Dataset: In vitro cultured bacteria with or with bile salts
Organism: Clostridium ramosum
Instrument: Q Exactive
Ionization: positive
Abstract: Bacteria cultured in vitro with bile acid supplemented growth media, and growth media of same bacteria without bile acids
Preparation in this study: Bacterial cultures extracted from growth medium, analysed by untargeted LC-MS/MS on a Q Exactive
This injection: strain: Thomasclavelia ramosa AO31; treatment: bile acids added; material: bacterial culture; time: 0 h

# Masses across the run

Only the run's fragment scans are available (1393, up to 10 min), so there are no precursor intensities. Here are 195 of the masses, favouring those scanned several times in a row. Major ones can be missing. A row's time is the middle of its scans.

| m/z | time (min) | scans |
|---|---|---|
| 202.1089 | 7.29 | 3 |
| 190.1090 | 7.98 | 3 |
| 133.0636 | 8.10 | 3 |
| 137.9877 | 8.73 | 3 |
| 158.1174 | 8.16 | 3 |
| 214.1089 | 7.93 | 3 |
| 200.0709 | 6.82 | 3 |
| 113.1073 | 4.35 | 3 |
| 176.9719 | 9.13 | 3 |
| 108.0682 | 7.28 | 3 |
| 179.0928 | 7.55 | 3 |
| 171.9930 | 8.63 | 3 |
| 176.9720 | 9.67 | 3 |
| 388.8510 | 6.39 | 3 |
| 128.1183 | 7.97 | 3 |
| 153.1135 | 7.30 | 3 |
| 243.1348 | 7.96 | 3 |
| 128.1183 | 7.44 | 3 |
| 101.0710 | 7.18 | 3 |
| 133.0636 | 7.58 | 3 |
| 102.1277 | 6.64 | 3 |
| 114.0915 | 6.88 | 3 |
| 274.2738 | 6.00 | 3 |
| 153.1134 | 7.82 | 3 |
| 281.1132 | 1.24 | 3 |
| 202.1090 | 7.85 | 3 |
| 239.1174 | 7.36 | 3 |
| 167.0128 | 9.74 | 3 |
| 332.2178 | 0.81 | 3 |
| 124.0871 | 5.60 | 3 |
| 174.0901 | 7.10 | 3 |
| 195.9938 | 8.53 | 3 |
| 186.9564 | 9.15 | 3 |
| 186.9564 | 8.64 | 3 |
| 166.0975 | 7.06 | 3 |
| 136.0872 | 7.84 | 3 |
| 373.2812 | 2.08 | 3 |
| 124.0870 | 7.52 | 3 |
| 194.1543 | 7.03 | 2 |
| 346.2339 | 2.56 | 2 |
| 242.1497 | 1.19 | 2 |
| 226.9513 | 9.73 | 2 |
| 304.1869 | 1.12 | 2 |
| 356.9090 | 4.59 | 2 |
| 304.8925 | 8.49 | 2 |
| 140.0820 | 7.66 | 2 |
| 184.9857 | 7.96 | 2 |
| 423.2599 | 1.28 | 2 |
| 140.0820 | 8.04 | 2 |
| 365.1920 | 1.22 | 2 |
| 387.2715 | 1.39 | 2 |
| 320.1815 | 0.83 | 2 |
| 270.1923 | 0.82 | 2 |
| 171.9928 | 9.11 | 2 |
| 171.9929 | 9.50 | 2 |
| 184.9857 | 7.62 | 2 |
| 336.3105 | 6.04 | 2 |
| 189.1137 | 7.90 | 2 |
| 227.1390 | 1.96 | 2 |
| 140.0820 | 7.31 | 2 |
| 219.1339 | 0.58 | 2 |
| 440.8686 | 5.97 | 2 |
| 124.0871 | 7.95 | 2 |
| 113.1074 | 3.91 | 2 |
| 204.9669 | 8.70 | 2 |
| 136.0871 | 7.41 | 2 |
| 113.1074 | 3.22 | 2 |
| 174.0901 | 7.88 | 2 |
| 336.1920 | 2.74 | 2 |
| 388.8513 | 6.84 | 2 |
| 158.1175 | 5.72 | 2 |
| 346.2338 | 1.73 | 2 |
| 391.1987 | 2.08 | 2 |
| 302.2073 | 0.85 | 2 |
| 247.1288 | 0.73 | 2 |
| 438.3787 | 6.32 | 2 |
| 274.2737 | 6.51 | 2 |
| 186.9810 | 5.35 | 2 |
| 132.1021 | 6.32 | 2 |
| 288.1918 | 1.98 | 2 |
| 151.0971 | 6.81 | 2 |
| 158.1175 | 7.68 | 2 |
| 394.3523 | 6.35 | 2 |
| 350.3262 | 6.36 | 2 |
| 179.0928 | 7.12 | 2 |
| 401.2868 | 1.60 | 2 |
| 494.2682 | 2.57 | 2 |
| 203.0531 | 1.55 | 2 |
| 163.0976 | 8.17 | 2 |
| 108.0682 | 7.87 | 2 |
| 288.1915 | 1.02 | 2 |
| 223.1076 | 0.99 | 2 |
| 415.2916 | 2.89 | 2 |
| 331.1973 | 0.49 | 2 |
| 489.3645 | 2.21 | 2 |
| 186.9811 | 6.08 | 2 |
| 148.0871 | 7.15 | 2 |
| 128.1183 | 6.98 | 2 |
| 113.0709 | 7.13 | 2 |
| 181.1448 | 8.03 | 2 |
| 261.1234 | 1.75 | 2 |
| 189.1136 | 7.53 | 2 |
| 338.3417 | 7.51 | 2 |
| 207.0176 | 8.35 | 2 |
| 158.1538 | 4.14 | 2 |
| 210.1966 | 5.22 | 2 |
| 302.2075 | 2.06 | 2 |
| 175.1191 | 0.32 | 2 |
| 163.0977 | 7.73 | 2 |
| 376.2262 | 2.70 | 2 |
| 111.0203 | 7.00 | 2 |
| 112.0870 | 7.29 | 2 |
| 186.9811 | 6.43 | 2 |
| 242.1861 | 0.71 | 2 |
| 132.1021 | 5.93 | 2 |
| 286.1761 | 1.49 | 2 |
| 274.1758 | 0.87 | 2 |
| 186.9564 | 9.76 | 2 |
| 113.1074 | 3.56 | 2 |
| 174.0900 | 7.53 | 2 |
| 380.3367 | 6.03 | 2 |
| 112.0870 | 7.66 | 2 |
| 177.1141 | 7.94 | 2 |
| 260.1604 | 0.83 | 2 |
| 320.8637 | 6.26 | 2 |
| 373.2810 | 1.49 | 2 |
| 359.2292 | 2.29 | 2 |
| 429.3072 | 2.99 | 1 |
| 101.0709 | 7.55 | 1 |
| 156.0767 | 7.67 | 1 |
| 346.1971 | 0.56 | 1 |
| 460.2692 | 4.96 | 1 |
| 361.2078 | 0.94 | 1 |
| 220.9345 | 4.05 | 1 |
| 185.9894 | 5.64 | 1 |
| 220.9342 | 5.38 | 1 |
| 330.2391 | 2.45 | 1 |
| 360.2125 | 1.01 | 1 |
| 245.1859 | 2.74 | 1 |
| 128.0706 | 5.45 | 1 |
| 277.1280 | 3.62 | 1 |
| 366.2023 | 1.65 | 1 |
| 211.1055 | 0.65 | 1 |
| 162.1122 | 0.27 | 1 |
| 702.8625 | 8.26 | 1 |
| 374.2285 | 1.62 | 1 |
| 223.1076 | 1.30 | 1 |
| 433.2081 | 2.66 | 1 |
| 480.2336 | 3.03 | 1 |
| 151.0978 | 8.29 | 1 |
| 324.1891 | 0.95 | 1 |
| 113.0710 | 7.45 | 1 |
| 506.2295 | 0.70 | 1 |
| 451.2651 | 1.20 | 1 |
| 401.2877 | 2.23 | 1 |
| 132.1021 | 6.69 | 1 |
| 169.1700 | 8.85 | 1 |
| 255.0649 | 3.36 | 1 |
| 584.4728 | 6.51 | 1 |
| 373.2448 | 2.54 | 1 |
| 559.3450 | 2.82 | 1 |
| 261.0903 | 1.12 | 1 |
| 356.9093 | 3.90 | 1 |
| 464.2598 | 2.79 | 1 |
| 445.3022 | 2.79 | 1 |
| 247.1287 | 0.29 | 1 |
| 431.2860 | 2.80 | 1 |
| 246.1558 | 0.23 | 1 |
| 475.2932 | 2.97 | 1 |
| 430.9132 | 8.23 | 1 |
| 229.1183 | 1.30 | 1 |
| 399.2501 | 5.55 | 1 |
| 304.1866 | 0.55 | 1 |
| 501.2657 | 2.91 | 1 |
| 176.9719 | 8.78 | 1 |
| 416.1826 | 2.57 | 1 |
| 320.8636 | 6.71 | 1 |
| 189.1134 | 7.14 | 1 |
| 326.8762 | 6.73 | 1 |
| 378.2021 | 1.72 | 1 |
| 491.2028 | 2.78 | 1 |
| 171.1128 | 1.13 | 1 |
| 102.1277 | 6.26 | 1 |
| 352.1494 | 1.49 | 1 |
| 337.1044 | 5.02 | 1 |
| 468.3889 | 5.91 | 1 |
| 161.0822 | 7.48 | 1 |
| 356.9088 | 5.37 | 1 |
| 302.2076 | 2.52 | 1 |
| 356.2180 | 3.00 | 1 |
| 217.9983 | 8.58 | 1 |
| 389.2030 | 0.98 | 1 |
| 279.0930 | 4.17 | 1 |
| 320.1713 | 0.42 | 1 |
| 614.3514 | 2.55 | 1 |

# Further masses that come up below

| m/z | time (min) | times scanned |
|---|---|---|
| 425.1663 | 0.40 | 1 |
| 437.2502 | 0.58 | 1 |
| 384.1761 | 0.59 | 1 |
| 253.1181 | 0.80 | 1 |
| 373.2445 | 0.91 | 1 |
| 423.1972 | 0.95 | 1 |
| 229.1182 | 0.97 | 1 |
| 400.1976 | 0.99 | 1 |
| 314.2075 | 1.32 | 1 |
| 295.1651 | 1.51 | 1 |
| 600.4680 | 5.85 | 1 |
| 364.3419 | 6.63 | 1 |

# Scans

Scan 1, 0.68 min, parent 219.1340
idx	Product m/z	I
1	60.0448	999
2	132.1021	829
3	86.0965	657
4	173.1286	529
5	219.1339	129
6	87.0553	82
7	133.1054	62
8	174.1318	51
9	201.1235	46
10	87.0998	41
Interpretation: Neutral formula C9H18N2O4 ([M+H]+); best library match Serylleucine, SMILES CC(C)CC(NC(=O)C(N)CO)C(=O)O. Regioisomers cannot be ruled out by MS2.
Peaks:
- 219.1339 precursor
- 201.1235 C9H17N2O3+ loss of H2O
- 173.1286 C8H17N2O2+ loss of CH2O2
- 132.1021 C6H14NO2+ loss of C3H5NO2
- 87.0553 C3H7N2O+
- 86.0965 C5H12N+
- 60.0448 C2H6NO+

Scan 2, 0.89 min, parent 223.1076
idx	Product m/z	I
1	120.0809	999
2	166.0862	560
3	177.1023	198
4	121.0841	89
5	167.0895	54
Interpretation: Neutral formula C11H14N2O3 ([M+H]+); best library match Glycyl-L-phenylalanine, SMILES NCC(=O)NC(Cc1ccccc1)C(=O)O.
Peaks:
- 177.1023 C10H13N2O+ loss of CH2O2
- 166.0862 C9H12NO2+ (piece *NC(Cc1ccccc1)C(=O)O)
- 120.0809 C8H10N+ phenylalanine immonium

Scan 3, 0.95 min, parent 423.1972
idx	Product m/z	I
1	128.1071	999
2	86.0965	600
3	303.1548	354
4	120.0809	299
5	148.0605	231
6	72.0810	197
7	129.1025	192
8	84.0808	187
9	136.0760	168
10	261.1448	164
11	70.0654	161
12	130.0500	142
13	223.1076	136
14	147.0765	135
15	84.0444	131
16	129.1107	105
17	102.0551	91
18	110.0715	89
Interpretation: [M+H]+ of C17H30N2O10; a weak lead is N-Fructosyl isoleucylglutamate, CCC(C)C(NCC1(O)OCC(O)C(O)C1O)C(=O)NC(CCC(=O)O)C(=O)O or something close to it. (p = 0.54). Likely class: Carboxylic acids and derivatives.
Ranked candidates for C17H30N2O10 [M+H]+:
- N-Fructosyl isoleucylglutamate, CCC(C)C(NCC1(O)OCC(O)C(O)C1O)C(=O)NC(CCC(=O)O)C(=O)O (17%)
- not listed (83%)
Peaks:
- 303.1548 C13H23N2O6+
- 261.1448 C11H21N2O5+
- 223.1076 C11H15N2O3+
- 148.0605 C5H10NO4+
- 147.0765 C5H11N2O3+
- 136.0760 C8H10NO+
- 130.0500 C5H8NO3+
- 129.1025 C6H13N2O+
- 128.1071 C7H14NO+
- 120.0809 C8H10N+
- 102.0551 C4H8NO2+
- 86.0965 C5H12N+
- 84.0808 C5H10N+
- 84.0444 C4H6NO+
- 72.0810 C4H10N+
- 70.0654 C4H8N+

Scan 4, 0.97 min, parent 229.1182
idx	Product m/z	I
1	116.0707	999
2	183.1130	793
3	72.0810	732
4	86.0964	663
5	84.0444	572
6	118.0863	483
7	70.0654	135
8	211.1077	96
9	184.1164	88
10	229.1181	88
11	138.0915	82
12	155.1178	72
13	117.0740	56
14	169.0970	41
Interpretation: [M+H]+, C10H16N2O4, CC(C)C(NC(=O)C1CCC(=O)N1)C(=O)O, Pyroglutamylvaline [level 2].
Peaks:
- 229.1181 precursor
- 211.1077 C10H15N2O3+ loss of H2O
- 183.1130 C9H15N2O2+ loss of CH2O2
- 155.1178 C8H15N2O+ loss of C2H2O3
- 138.0915 C8H12NO+ loss of C2H5NO3
- 118.0863 C5H12NO2+
- 116.0707 C5H10NO2+
- 86.0964 C5H12N+
- 84.0444 C4H6NO+ (piece *C1CCC(=O)N1)
- 72.0810 C4H10N+ valine immonium
- 70.0654 C4H8N+ pyrrolinium (proline/pyrrolidine immonium)

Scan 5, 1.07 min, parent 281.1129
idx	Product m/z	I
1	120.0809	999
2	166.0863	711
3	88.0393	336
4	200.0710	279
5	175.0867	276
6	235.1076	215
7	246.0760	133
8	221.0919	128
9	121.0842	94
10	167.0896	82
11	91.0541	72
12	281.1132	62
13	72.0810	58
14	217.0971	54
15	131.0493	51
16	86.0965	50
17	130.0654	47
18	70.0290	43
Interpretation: [M+H]+ of Asp-Phe (C13H16N2O5); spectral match. NC(CC(=O)O)C(=O)NC(Cc1ccccc1)C(=O)O.
Peaks:
- 281.1132 precursor
- 246.0760 C13H12NO4+ loss of H2O + NH3
- 235.1076 C12H15N2O3+ loss of CH2O2
- 221.0919 C11H13N2O3+ (piece *C(N)C(=O)NC(Cc1ccccc1)C(=O)O)
- 217.0971 C12H13N2O2+ loss of CH2O2 + H2O
- 200.0710 C12H10NO2+
- 175.0867 C10H11N2O+
- 166.0863 C9H12NO2+ (piece *NC(Cc1ccccc1)C(=O)O)
- 131.0493 C9H7O+
- 130.0654 C9H8N+
- 120.0809 C8H10N+ phenylalanine immonium
- 91.0541 C7H7+ benzyl/tropylium
- 88.0393 C3H6NO2+
- 70.0290 C3H4NO+

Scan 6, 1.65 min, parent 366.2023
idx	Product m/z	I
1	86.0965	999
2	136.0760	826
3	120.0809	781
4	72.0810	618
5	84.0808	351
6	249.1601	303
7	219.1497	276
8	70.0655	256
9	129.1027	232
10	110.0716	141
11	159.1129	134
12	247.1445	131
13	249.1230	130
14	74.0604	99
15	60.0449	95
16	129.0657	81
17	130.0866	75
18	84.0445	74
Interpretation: [M+H]+ of C18H27N3O5; a weak lead is Val-Phe-Thr, CC(C)C(N)C(=O)NC(Cc1ccccc1)C(=O)NC(C(=O)O)C(C)O or something close to it. (p = 0.68).
Peaks:
- 249.1601 C14H21N2O2+
- 249.1230 C13H17N2O3+
- 247.1445 C14H19N2O2+
- 219.1497 C13H19N2O+
- 159.1129 C7H15N2O2+
- 136.0760 C8H10NO+
- 130.0866 C6H12NO2+
- 129.1027 C6H13N2O+
- 129.0657 C5H9N2O2+
- 120.0809 C8H10N+
- 110.0716 C5H8N3+
- 86.0965 C5H12N+
- 84.0808 C5H10N+
- 84.0445 C4H6NO+
- 74.0604 C3H8NO+
- 72.0810 C4H10N+
- 70.0655 C4H8N+
- 60.0449 C2H6NO+

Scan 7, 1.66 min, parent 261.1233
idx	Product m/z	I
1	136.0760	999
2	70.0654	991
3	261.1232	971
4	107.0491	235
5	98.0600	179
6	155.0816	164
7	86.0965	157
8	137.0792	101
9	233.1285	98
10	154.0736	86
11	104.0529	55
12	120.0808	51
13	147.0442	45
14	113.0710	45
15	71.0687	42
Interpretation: Putatively cyclo(tyrosyl-prolyl) (C14H16N2O3, [M+H]+): O=C1NC(Cc2ccc(O)cc2)C(=O)N2CCCC12.
Peaks:
- 261.1232 precursor
- 233.1285 C13H17N2O2+ loss of CO
- 155.0816 C7H11N2O2+ (piece *C1NC(=O)C2CCCN2C1=O)
- 147.0442 C9H7O2+
- 136.0760 C8H10NO+ tyrosine immonium
- 113.0710 C5H9N2O+
- 107.0491 C7H7O+ hydroxybenzyl
- 98.0600 C5H8NO+
- 70.0654 C4H8N+ pyrrolinium (proline/pyrrolidine immonium)

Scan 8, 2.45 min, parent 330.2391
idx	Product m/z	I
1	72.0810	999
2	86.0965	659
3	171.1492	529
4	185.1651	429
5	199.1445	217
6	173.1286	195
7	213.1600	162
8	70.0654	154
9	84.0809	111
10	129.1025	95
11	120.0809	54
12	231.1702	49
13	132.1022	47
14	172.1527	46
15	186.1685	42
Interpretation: [M+H]+ of C16H31N3O4; a weak lead is Val-Val-Ile, CCC(C)C(NC(=O)C(NC(=O)C(N)C(C)C)C(C)C)C(=O)O or something close to it. (p = 0.52). Likely class: Polypeptides.
Ranked candidates for C16H31N3O4 [M+H]+:
- Val-Val-Ile, CCC(C)C(NC(=O)C(NC(=O)C(N)C(C)C)C(C)C)C(=O)O (21%)
- Val-Ile-Val, CCC(C)C(NC(=O)C(N)C(C)C)C(=O)NC(C(=O)O)C(C)C (13%)
- not listed (66%)
Peaks:
- 231.1702 C11H23N2O3+ loss of C5H9NO
- 213.1600 C11H21N2O2+
- 199.1445 C10H19N2O2+
- 185.1651 C10H21N2O+
- 173.1286 C8H17N2O2+
- 171.1492 C9H19N2O+
- 132.1022 C6H14NO2+
- 129.1025 C6H13N2O+
- 120.0809 C8H10N+
- 86.0965 C5H12N+
- 84.0809 C5H10N+
- 72.0810 C4H10N+
- 70.0654 C4H8N+

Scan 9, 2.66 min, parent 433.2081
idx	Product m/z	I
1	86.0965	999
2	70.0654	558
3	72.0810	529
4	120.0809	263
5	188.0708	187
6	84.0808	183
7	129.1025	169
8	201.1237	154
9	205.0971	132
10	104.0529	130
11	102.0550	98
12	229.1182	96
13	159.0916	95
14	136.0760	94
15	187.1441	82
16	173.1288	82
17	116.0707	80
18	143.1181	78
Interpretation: [M+H]+ of C21H28N4O6; a weak lead is CC(C)C(N)C(=O)NC(CCC(=O)O)C(=O)NC(Cc1c[nH]c2ccccc12)C(=O)O or something close to it. (p = 0.52). Likely class: Polypeptides.
Ranked candidates for C21H28N4O6 [M+H]+:
- CC(C)C(N)C(=O)NC(CCC(=O)O)C(=O)NC(Cc1c[nH]c2ccccc12)C(=O)O (34%)
- CC(C)C(NC(=O)C(N)CCC(=O)O)C(=O)NC(Cc1c[nH]c2ccccc12)C(=O)O (7%)
- not listed (59%)
Peaks:
- 229.1182 C10H17N2O4+
- 205.0971 C11H13N2O2+
- 201.1237 C9H17N2O3+
- 188.0708 C11H10NO2+
- 187.1441 C9H19N2O2+
- 173.1288 C8H17N2O2+
- 159.0916 C10H11N2+
- 143.1181 C7H15N2O+
- 136.0760 C8H10NO+
- 129.1025 C6H13N2O+
- 120.0809 C8H10N+
- 116.0707 C5H10NO2+
- 102.0550 C4H8NO2+
- 86.0965 C5H12N+
- 84.0808 C5H10N+
- 72.0810 C4H10N+
- 70.0654 C4H8N+

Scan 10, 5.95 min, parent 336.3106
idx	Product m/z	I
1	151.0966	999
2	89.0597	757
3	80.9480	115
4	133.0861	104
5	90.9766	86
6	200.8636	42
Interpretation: Likely Triethylene Glycol Monododecyl Ether, CCCCCCCCCCCCOCCOCCOCCO or a close isomer (C18H38O4, [M+NH4]+). (p = 0.77). Likely class: Organooxygen compounds.
Peaks:
- 151.0966 C6H15O4+

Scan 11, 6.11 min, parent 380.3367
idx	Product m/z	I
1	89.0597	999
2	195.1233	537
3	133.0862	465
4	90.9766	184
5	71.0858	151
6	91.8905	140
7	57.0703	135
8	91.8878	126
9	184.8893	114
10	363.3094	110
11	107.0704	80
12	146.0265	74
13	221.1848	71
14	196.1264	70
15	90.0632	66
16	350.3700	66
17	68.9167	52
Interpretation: Likely 3,6,9,12-Tetraoxatetracosan-1-ol, CCCCCCCCCCCCOCCOCCOCCOCCO or a close isomer (C20H42O5, [M+NH4]+). (p = 0.81). Likely class: Organooxygen compounds.
Peaks:
- 363.3094 C20H43O5+ loss of NH3
- 195.1233 C8H19O5+
- 107.0704 C4H11O3+
- 71.0858 C5H11+
- 57.0703 C4H9+

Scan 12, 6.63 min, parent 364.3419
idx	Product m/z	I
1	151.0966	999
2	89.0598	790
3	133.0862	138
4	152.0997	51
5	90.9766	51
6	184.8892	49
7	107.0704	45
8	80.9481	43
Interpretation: [M+NH4]+ of C20H42O4; a weak lead is 2-[2-(2-tetradecoxyethoxy)ethoxy]ethanol, CCCCCCCCCCCCCCOCCOCCOCCO or something close to it. (p = 0.52). Likely class: Organooxygen compounds.
Peaks:
- 151.0966 C6H15O4+
- 107.0704 C4H11O3+

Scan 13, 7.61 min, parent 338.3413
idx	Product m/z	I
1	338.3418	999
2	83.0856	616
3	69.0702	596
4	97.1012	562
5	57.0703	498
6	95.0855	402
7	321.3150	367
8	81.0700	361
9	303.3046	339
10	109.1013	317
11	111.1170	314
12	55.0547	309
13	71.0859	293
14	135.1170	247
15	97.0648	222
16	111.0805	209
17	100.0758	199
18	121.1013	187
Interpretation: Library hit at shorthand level: FA 22:1 amide | C22H43NO | [M+H]+. The chain is known only by its carbons and double bonds.
Peaks:
- 338.3418 precursor
- 321.3150 C22H41O+ loss of NH3
- 303.3046 C22H39+ loss of H2O + NH3
- 135.1170 C10H15+
- 121.1013 C9H13+
- 111.1170 C8H15+
- 111.0805 C7H11O+
- 109.1013 C8H13+
- 100.0758 C5H10NO+
- 97.1012 C7H13+
- 97.0648 C6H9O+
- 95.0855 C7H11+
- 83.0856 C6H11+
- 81.0700 C6H9+
- 71.0859 C5H11+
- 69.0702 C5H9+
- 57.0703 C4H9+
- 55.0547 C4H7+

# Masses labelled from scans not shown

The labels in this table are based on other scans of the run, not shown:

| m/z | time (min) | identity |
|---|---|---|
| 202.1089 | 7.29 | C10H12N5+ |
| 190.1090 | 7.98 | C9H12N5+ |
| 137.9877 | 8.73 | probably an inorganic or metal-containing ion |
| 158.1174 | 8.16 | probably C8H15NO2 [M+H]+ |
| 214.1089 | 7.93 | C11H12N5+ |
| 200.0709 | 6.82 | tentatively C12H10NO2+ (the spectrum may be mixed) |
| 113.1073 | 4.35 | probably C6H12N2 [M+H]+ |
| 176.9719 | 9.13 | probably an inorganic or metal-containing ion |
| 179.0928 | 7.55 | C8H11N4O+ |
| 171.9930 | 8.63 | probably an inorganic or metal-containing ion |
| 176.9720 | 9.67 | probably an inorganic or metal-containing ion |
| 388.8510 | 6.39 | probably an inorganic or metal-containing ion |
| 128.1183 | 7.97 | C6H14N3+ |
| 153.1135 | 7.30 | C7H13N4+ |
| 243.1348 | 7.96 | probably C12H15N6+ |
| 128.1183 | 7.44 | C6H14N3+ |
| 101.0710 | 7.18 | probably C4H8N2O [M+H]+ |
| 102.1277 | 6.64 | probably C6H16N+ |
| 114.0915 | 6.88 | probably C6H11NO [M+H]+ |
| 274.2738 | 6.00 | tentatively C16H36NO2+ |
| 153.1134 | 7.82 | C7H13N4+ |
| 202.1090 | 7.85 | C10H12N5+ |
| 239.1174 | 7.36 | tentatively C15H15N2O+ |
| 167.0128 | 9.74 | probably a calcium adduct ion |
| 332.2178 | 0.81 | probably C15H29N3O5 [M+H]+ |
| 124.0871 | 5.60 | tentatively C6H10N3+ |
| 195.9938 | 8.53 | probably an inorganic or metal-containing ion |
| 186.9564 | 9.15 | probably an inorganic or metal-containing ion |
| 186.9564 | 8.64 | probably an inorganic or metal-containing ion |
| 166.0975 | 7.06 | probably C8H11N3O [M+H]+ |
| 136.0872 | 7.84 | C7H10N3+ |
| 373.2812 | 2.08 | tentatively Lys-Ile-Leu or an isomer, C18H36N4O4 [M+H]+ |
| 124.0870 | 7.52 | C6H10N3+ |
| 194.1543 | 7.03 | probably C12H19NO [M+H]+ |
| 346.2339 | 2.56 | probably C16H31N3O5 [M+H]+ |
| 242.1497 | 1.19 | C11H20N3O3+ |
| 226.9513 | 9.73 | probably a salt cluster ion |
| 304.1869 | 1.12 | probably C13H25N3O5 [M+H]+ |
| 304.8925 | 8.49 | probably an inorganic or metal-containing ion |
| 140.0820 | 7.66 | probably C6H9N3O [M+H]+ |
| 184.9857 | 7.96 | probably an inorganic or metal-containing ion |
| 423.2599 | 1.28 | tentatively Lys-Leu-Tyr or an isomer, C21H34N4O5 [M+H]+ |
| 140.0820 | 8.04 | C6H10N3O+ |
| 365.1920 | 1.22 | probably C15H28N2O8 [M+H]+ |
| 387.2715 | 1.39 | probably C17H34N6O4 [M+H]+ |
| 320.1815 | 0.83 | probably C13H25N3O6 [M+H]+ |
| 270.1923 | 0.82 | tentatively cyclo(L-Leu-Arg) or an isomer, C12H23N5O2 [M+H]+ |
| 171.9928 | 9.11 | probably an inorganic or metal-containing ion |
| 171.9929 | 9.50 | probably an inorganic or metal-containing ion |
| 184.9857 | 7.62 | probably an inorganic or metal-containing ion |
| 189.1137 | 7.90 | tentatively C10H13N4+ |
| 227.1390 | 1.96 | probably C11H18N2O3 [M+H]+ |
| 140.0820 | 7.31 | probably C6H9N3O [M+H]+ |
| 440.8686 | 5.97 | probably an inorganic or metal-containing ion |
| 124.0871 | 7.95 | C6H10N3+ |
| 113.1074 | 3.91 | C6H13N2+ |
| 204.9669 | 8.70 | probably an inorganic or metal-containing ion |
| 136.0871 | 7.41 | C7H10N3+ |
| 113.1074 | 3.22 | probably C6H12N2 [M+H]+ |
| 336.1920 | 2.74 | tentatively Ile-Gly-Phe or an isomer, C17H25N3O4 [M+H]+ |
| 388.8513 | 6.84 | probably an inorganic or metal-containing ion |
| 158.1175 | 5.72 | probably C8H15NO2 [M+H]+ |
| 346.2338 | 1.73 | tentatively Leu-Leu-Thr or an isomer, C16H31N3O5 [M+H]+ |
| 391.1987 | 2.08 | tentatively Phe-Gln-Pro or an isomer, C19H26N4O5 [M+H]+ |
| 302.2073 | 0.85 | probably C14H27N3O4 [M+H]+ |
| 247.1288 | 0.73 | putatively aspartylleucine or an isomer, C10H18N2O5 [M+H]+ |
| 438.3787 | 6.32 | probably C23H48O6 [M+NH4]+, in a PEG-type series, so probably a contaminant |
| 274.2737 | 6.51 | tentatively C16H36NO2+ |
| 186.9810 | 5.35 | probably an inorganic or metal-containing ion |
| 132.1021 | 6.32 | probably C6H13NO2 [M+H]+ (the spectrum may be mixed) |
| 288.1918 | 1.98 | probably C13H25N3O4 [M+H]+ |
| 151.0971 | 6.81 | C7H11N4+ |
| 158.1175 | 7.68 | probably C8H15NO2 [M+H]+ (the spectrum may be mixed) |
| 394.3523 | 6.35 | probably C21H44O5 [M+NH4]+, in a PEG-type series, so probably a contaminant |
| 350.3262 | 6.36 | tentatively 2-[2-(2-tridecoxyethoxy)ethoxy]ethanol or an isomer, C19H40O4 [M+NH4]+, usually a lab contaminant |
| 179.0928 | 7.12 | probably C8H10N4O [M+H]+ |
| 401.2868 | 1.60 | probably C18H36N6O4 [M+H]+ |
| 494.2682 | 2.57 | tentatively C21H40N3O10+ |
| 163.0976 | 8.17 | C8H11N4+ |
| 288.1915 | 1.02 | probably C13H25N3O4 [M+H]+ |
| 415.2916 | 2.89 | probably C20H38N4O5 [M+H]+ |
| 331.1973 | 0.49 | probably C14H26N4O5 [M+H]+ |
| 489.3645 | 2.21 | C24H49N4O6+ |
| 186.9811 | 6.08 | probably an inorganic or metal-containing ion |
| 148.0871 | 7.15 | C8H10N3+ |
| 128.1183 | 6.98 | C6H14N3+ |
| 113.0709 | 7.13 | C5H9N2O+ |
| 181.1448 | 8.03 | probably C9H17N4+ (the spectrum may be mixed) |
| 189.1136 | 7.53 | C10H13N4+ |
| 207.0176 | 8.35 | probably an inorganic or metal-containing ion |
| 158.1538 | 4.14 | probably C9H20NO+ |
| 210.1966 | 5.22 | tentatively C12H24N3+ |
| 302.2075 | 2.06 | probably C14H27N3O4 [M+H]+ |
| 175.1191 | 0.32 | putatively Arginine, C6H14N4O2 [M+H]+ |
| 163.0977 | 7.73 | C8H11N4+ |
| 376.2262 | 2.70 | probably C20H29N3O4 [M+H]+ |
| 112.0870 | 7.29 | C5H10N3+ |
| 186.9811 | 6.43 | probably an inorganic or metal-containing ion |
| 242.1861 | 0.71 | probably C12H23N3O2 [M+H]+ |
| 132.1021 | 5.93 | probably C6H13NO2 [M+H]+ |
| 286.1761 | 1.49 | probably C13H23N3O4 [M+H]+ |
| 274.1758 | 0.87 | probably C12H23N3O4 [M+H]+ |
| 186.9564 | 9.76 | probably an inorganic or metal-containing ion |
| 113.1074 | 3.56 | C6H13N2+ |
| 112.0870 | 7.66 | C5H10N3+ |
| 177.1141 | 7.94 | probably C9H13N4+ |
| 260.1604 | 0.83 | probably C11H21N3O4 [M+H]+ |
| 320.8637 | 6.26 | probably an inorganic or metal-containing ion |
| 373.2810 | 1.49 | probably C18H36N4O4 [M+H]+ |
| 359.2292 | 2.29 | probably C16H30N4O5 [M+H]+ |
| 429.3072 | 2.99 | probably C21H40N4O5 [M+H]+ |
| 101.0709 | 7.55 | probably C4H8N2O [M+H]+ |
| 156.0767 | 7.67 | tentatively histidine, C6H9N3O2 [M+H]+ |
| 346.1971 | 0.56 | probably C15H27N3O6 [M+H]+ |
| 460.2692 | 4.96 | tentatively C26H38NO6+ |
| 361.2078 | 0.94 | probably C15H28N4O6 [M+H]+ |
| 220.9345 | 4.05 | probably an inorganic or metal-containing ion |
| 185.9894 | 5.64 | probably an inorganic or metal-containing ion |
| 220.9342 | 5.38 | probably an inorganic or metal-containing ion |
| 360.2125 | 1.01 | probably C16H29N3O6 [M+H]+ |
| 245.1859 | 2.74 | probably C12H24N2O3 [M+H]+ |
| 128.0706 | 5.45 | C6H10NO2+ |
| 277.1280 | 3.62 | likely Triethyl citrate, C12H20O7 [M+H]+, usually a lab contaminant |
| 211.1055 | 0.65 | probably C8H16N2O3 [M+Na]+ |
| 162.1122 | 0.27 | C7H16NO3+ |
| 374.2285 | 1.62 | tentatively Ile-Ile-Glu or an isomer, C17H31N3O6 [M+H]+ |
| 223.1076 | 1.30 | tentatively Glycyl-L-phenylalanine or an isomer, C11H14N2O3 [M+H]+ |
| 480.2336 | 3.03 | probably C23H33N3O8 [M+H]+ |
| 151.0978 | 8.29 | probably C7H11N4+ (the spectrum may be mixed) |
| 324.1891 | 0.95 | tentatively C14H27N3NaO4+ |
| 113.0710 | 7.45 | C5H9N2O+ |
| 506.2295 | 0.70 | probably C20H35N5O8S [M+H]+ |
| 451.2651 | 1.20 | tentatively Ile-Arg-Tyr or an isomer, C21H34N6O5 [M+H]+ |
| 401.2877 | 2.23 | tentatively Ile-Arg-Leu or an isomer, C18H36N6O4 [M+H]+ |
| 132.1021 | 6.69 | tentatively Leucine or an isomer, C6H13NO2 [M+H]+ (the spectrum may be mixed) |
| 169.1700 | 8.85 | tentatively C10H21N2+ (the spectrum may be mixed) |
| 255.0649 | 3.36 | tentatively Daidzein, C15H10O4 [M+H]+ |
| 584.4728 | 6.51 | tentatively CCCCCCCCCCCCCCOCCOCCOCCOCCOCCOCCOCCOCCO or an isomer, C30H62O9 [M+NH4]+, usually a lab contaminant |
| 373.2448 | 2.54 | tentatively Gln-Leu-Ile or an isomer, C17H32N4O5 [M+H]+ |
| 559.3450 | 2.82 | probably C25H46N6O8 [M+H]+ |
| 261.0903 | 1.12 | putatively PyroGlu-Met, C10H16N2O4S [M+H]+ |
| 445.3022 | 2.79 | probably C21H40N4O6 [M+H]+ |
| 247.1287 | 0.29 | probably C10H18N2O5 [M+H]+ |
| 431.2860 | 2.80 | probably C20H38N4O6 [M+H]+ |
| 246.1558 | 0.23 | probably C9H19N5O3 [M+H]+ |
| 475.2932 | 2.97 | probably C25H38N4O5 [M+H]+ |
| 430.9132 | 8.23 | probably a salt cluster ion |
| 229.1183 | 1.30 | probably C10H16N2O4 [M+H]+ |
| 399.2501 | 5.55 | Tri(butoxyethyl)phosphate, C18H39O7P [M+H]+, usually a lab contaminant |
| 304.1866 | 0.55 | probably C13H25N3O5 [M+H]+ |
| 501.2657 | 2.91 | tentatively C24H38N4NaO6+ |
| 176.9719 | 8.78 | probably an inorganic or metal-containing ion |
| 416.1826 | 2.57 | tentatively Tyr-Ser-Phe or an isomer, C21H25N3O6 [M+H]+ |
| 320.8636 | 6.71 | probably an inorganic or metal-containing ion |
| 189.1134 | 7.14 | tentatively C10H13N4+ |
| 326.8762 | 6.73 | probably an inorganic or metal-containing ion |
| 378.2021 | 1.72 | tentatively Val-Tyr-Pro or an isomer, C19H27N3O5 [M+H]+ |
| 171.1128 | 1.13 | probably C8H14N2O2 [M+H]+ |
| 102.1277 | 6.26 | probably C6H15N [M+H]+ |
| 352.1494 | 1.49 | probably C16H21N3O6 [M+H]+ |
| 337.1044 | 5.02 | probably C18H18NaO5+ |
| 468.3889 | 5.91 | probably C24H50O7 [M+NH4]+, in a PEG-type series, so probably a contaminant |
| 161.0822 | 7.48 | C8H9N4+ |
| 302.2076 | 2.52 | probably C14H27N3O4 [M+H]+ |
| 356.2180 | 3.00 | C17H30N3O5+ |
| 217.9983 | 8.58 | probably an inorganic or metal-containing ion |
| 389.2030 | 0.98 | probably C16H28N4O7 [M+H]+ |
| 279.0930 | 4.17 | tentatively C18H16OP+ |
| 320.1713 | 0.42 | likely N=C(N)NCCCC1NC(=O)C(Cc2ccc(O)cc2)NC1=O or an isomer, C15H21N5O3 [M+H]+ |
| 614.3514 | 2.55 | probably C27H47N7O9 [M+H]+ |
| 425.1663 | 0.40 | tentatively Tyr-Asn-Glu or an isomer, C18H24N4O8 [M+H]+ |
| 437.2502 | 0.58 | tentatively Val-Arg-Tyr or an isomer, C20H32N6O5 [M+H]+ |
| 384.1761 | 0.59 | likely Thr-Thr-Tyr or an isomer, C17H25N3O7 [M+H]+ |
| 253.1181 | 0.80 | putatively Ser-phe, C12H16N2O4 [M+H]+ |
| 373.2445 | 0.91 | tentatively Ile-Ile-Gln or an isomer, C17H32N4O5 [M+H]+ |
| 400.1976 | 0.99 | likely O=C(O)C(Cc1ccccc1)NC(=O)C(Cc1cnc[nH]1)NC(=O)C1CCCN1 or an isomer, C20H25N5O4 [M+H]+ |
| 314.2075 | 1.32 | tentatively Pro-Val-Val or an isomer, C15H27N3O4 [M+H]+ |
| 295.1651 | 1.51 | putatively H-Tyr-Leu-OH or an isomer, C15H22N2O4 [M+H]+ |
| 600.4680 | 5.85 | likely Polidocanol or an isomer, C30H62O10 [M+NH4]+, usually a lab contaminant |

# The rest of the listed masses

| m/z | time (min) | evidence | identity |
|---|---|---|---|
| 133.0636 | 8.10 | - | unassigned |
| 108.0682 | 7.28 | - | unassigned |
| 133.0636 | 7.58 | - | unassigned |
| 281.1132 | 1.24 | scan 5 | putatively Asp-Phe, C13H16N2O5 [M+H]+ |
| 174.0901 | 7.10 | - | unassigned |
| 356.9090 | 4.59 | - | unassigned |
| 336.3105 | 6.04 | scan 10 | likely Triethylene Glycol Monododecyl Ether or an isomer, C18H38O4 [M+NH4]+, usually a lab contaminant |
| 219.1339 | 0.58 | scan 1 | putatively Serylleucine or an isomer, C9H18N2O4 [M+H]+ |
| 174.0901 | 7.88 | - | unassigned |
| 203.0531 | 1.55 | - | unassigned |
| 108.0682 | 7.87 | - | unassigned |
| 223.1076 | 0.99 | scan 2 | putatively Glycyl-L-phenylalanine, C11H14N2O3 [M+H]+ |
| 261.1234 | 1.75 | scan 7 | putatively cyclo(tyrosyl-prolyl), C14H16N2O3 [M+H]+ |
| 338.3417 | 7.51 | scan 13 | putatively FA 22:1 amide, C22H43NO [M+H]+, usually a lab contaminant |
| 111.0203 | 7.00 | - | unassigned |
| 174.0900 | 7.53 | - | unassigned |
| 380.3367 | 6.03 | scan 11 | likely 3,6,9,12-Tetraoxatetracosan-1-ol or an isomer, C20H42O5 [M+NH4]+, usually a lab contaminant |
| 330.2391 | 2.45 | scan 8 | tentatively Val-Val-Ile or an isomer, C16H31N3O4 [M+H]+ |
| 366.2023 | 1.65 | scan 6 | tentatively Val-Phe-Thr or an isomer, C18H27N3O5 [M+H]+ |
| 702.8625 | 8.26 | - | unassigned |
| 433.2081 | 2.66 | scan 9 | tentatively CC(C)C(N)C(=O)NC(CCC(=O)O)C(=O)NC(Cc1c[nH]c2ccccc12)C(=O)O or an isomer, C21H28N4O6 [M+H]+ |
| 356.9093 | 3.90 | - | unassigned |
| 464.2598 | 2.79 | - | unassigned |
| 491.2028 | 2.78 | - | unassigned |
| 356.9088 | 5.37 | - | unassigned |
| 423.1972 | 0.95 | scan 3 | tentatively N-Fructosyl isoleucylglutamate or an isomer, C17H30N2O10 [M+H]+ |
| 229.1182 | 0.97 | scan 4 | putatively Pyroglutamylvaline, C10H16N2O4 [M+H]+ |
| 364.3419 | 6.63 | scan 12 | tentatively 2-[2-(2-tetradecoxyethoxy)ethoxy]ethanol or an isomer, C20H42O4 [M+NH4]+, usually a lab contaminant |

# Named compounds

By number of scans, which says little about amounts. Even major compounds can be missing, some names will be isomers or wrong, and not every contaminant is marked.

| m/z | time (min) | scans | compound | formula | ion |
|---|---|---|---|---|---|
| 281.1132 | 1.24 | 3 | putatively Asp-Phe | C13H16N2O5 | [M+H]+ |
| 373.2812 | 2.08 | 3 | tentatively Lys-Ile-Leu or an isomer | C18H36N4O4 | [M+H]+ |
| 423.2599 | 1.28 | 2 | tentatively Lys-Leu-Tyr or an isomer | C21H34N4O5 | [M+H]+ |
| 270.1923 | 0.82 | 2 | tentatively cyclo(L-Leu-Arg) or an isomer | C12H23N5O2 | [M+H]+ |
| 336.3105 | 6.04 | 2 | likely Triethylene Glycol Monododecyl Ether or an isomer, usually a lab contaminant | C18H38O4 | [M+NH4]+ |
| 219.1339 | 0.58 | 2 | putatively Serylleucine or an isomer | C9H18N2O4 | [M+H]+ |
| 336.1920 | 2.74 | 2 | tentatively Ile-Gly-Phe or an isomer | C17H25N3O4 | [M+H]+ |
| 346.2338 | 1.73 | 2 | tentatively Leu-Leu-Thr or an isomer | C16H31N3O5 | [M+H]+ |
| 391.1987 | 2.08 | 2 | tentatively Phe-Gln-Pro or an isomer | C19H26N4O5 | [M+H]+ |
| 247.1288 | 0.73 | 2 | putatively aspartylleucine or an isomer | C10H18N2O5 | [M+H]+ |
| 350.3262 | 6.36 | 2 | tentatively 2-[2-(2-tridecoxyethoxy)ethoxy]ethanol or an isomer, usually a lab contaminant | C19H40O4 | [M+NH4]+ |
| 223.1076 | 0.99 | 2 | putatively Glycyl-L-phenylalanine | C11H14N2O3 | [M+H]+ |
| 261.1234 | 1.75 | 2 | putatively cyclo(tyrosyl-prolyl) | C14H16N2O3 | [M+H]+ |
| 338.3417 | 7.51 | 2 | putatively FA 22:1 amide, usually a lab contaminant | C22H43NO | [M+H]+ |
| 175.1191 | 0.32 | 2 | putatively Arginine | C6H14N4O2 | [M+H]+ |
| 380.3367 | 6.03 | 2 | likely 3,6,9,12-Tetraoxatetracosan-1-ol or an isomer, usually a lab contaminant | C20H42O5 | [M+NH4]+ |
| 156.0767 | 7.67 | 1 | tentatively histidine | C6H9N3O2 | [M+H]+ |
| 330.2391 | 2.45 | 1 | tentatively Val-Val-Ile or an isomer | C16H31N3O4 | [M+H]+ |
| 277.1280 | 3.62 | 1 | likely Triethyl citrate, usually a lab contaminant | C12H20O7 | [M+H]+ |
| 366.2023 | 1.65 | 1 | tentatively Val-Phe-Thr or an isomer | C18H27N3O5 | [M+H]+ |
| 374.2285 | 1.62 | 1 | tentatively Ile-Ile-Glu or an isomer | C17H31N3O6 | [M+H]+ |
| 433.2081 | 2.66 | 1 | tentatively CC(C)C(N)C(=O)NC(CCC(=O)O)C(=O)NC(Cc1c[nH]c2ccccc12)C(=O)O or an isomer | C21H28N4O6 | [M+H]+ |
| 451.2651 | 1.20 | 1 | tentatively Ile-Arg-Tyr or an isomer | C21H34N6O5 | [M+H]+ |
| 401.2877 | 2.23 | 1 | tentatively Ile-Arg-Leu or an isomer | C18H36N6O4 | [M+H]+ |
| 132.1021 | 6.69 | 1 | tentatively Leucine or an isomer (the spectrum may be mixed) | C6H13NO2 | [M+H]+ |
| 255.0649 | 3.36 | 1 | tentatively Daidzein | C15H10O4 | [M+H]+ |
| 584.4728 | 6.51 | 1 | tentatively CCCCCCCCCCCCCCOCCOCCOCCOCCOCCOCCOCCOCCO or an isomer, usually a lab contaminant | C30H62O9 | [M+NH4]+ |
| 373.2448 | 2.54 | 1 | tentatively Gln-Leu-Ile or an isomer | C17H32N4O5 | [M+H]+ |
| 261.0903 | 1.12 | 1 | putatively PyroGlu-Met | C10H16N2O4S | [M+H]+ |
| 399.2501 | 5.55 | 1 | Tri(butoxyethyl)phosphate, usually a lab contaminant | C18H39O7P | [M+H]+ |
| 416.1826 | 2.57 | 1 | tentatively Tyr-Ser-Phe or an isomer | C21H25N3O6 | [M+H]+ |
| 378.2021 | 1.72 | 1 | tentatively Val-Tyr-Pro or an isomer | C19H27N3O5 | [M+H]+ |
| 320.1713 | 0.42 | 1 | likely N=C(N)NCCCC1NC(=O)C(Cc2ccc(O)cc2)NC1=O or an isomer | C15H21N5O3 | [M+H]+ |
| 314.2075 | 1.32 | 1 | tentatively Pro-Val-Val or an isomer | C15H27N3O4 | [M+H]+ |
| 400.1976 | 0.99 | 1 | likely O=C(O)C(Cc1ccccc1)NC(=O)C(Cc1cnc[nH]1)NC(=O)C1CCCN1 or an isomer | C20H25N5O4 | [M+H]+ |
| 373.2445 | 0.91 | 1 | tentatively Ile-Ile-Gln or an isomer | C17H32N4O5 | [M+H]+ |
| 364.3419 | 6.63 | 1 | tentatively 2-[2-(2-tetradecoxyethoxy)ethoxy]ethanol or an isomer, usually a lab contaminant | C20H42O4 | [M+NH4]+ |
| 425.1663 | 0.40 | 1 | tentatively Tyr-Asn-Glu or an isomer | C18H24N4O8 | [M+H]+ |
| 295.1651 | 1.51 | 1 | putatively H-Tyr-Leu-OH or an isomer | C15H22N2O4 | [M+H]+ |
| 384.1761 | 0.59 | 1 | likely Thr-Thr-Tyr or an isomer | C17H25N3O7 | [M+H]+ |
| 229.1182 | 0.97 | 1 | putatively Pyroglutamylvaline | C10H16N2O4 | [M+H]+ |
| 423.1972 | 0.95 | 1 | tentatively N-Fructosyl isoleucylglutamate or an isomer | C17H30N2O10 | [M+H]+ |
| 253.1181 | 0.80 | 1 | putatively Ser-phe | C12H16N2O4 | [M+H]+ |
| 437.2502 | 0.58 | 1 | tentatively Val-Arg-Tyr or an isomer | C20H32N6O5 | [M+H]+ |
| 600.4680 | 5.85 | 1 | likely Polidocanol or an isomer, usually a lab contaminant | C30H62O10 | [M+NH4]+ |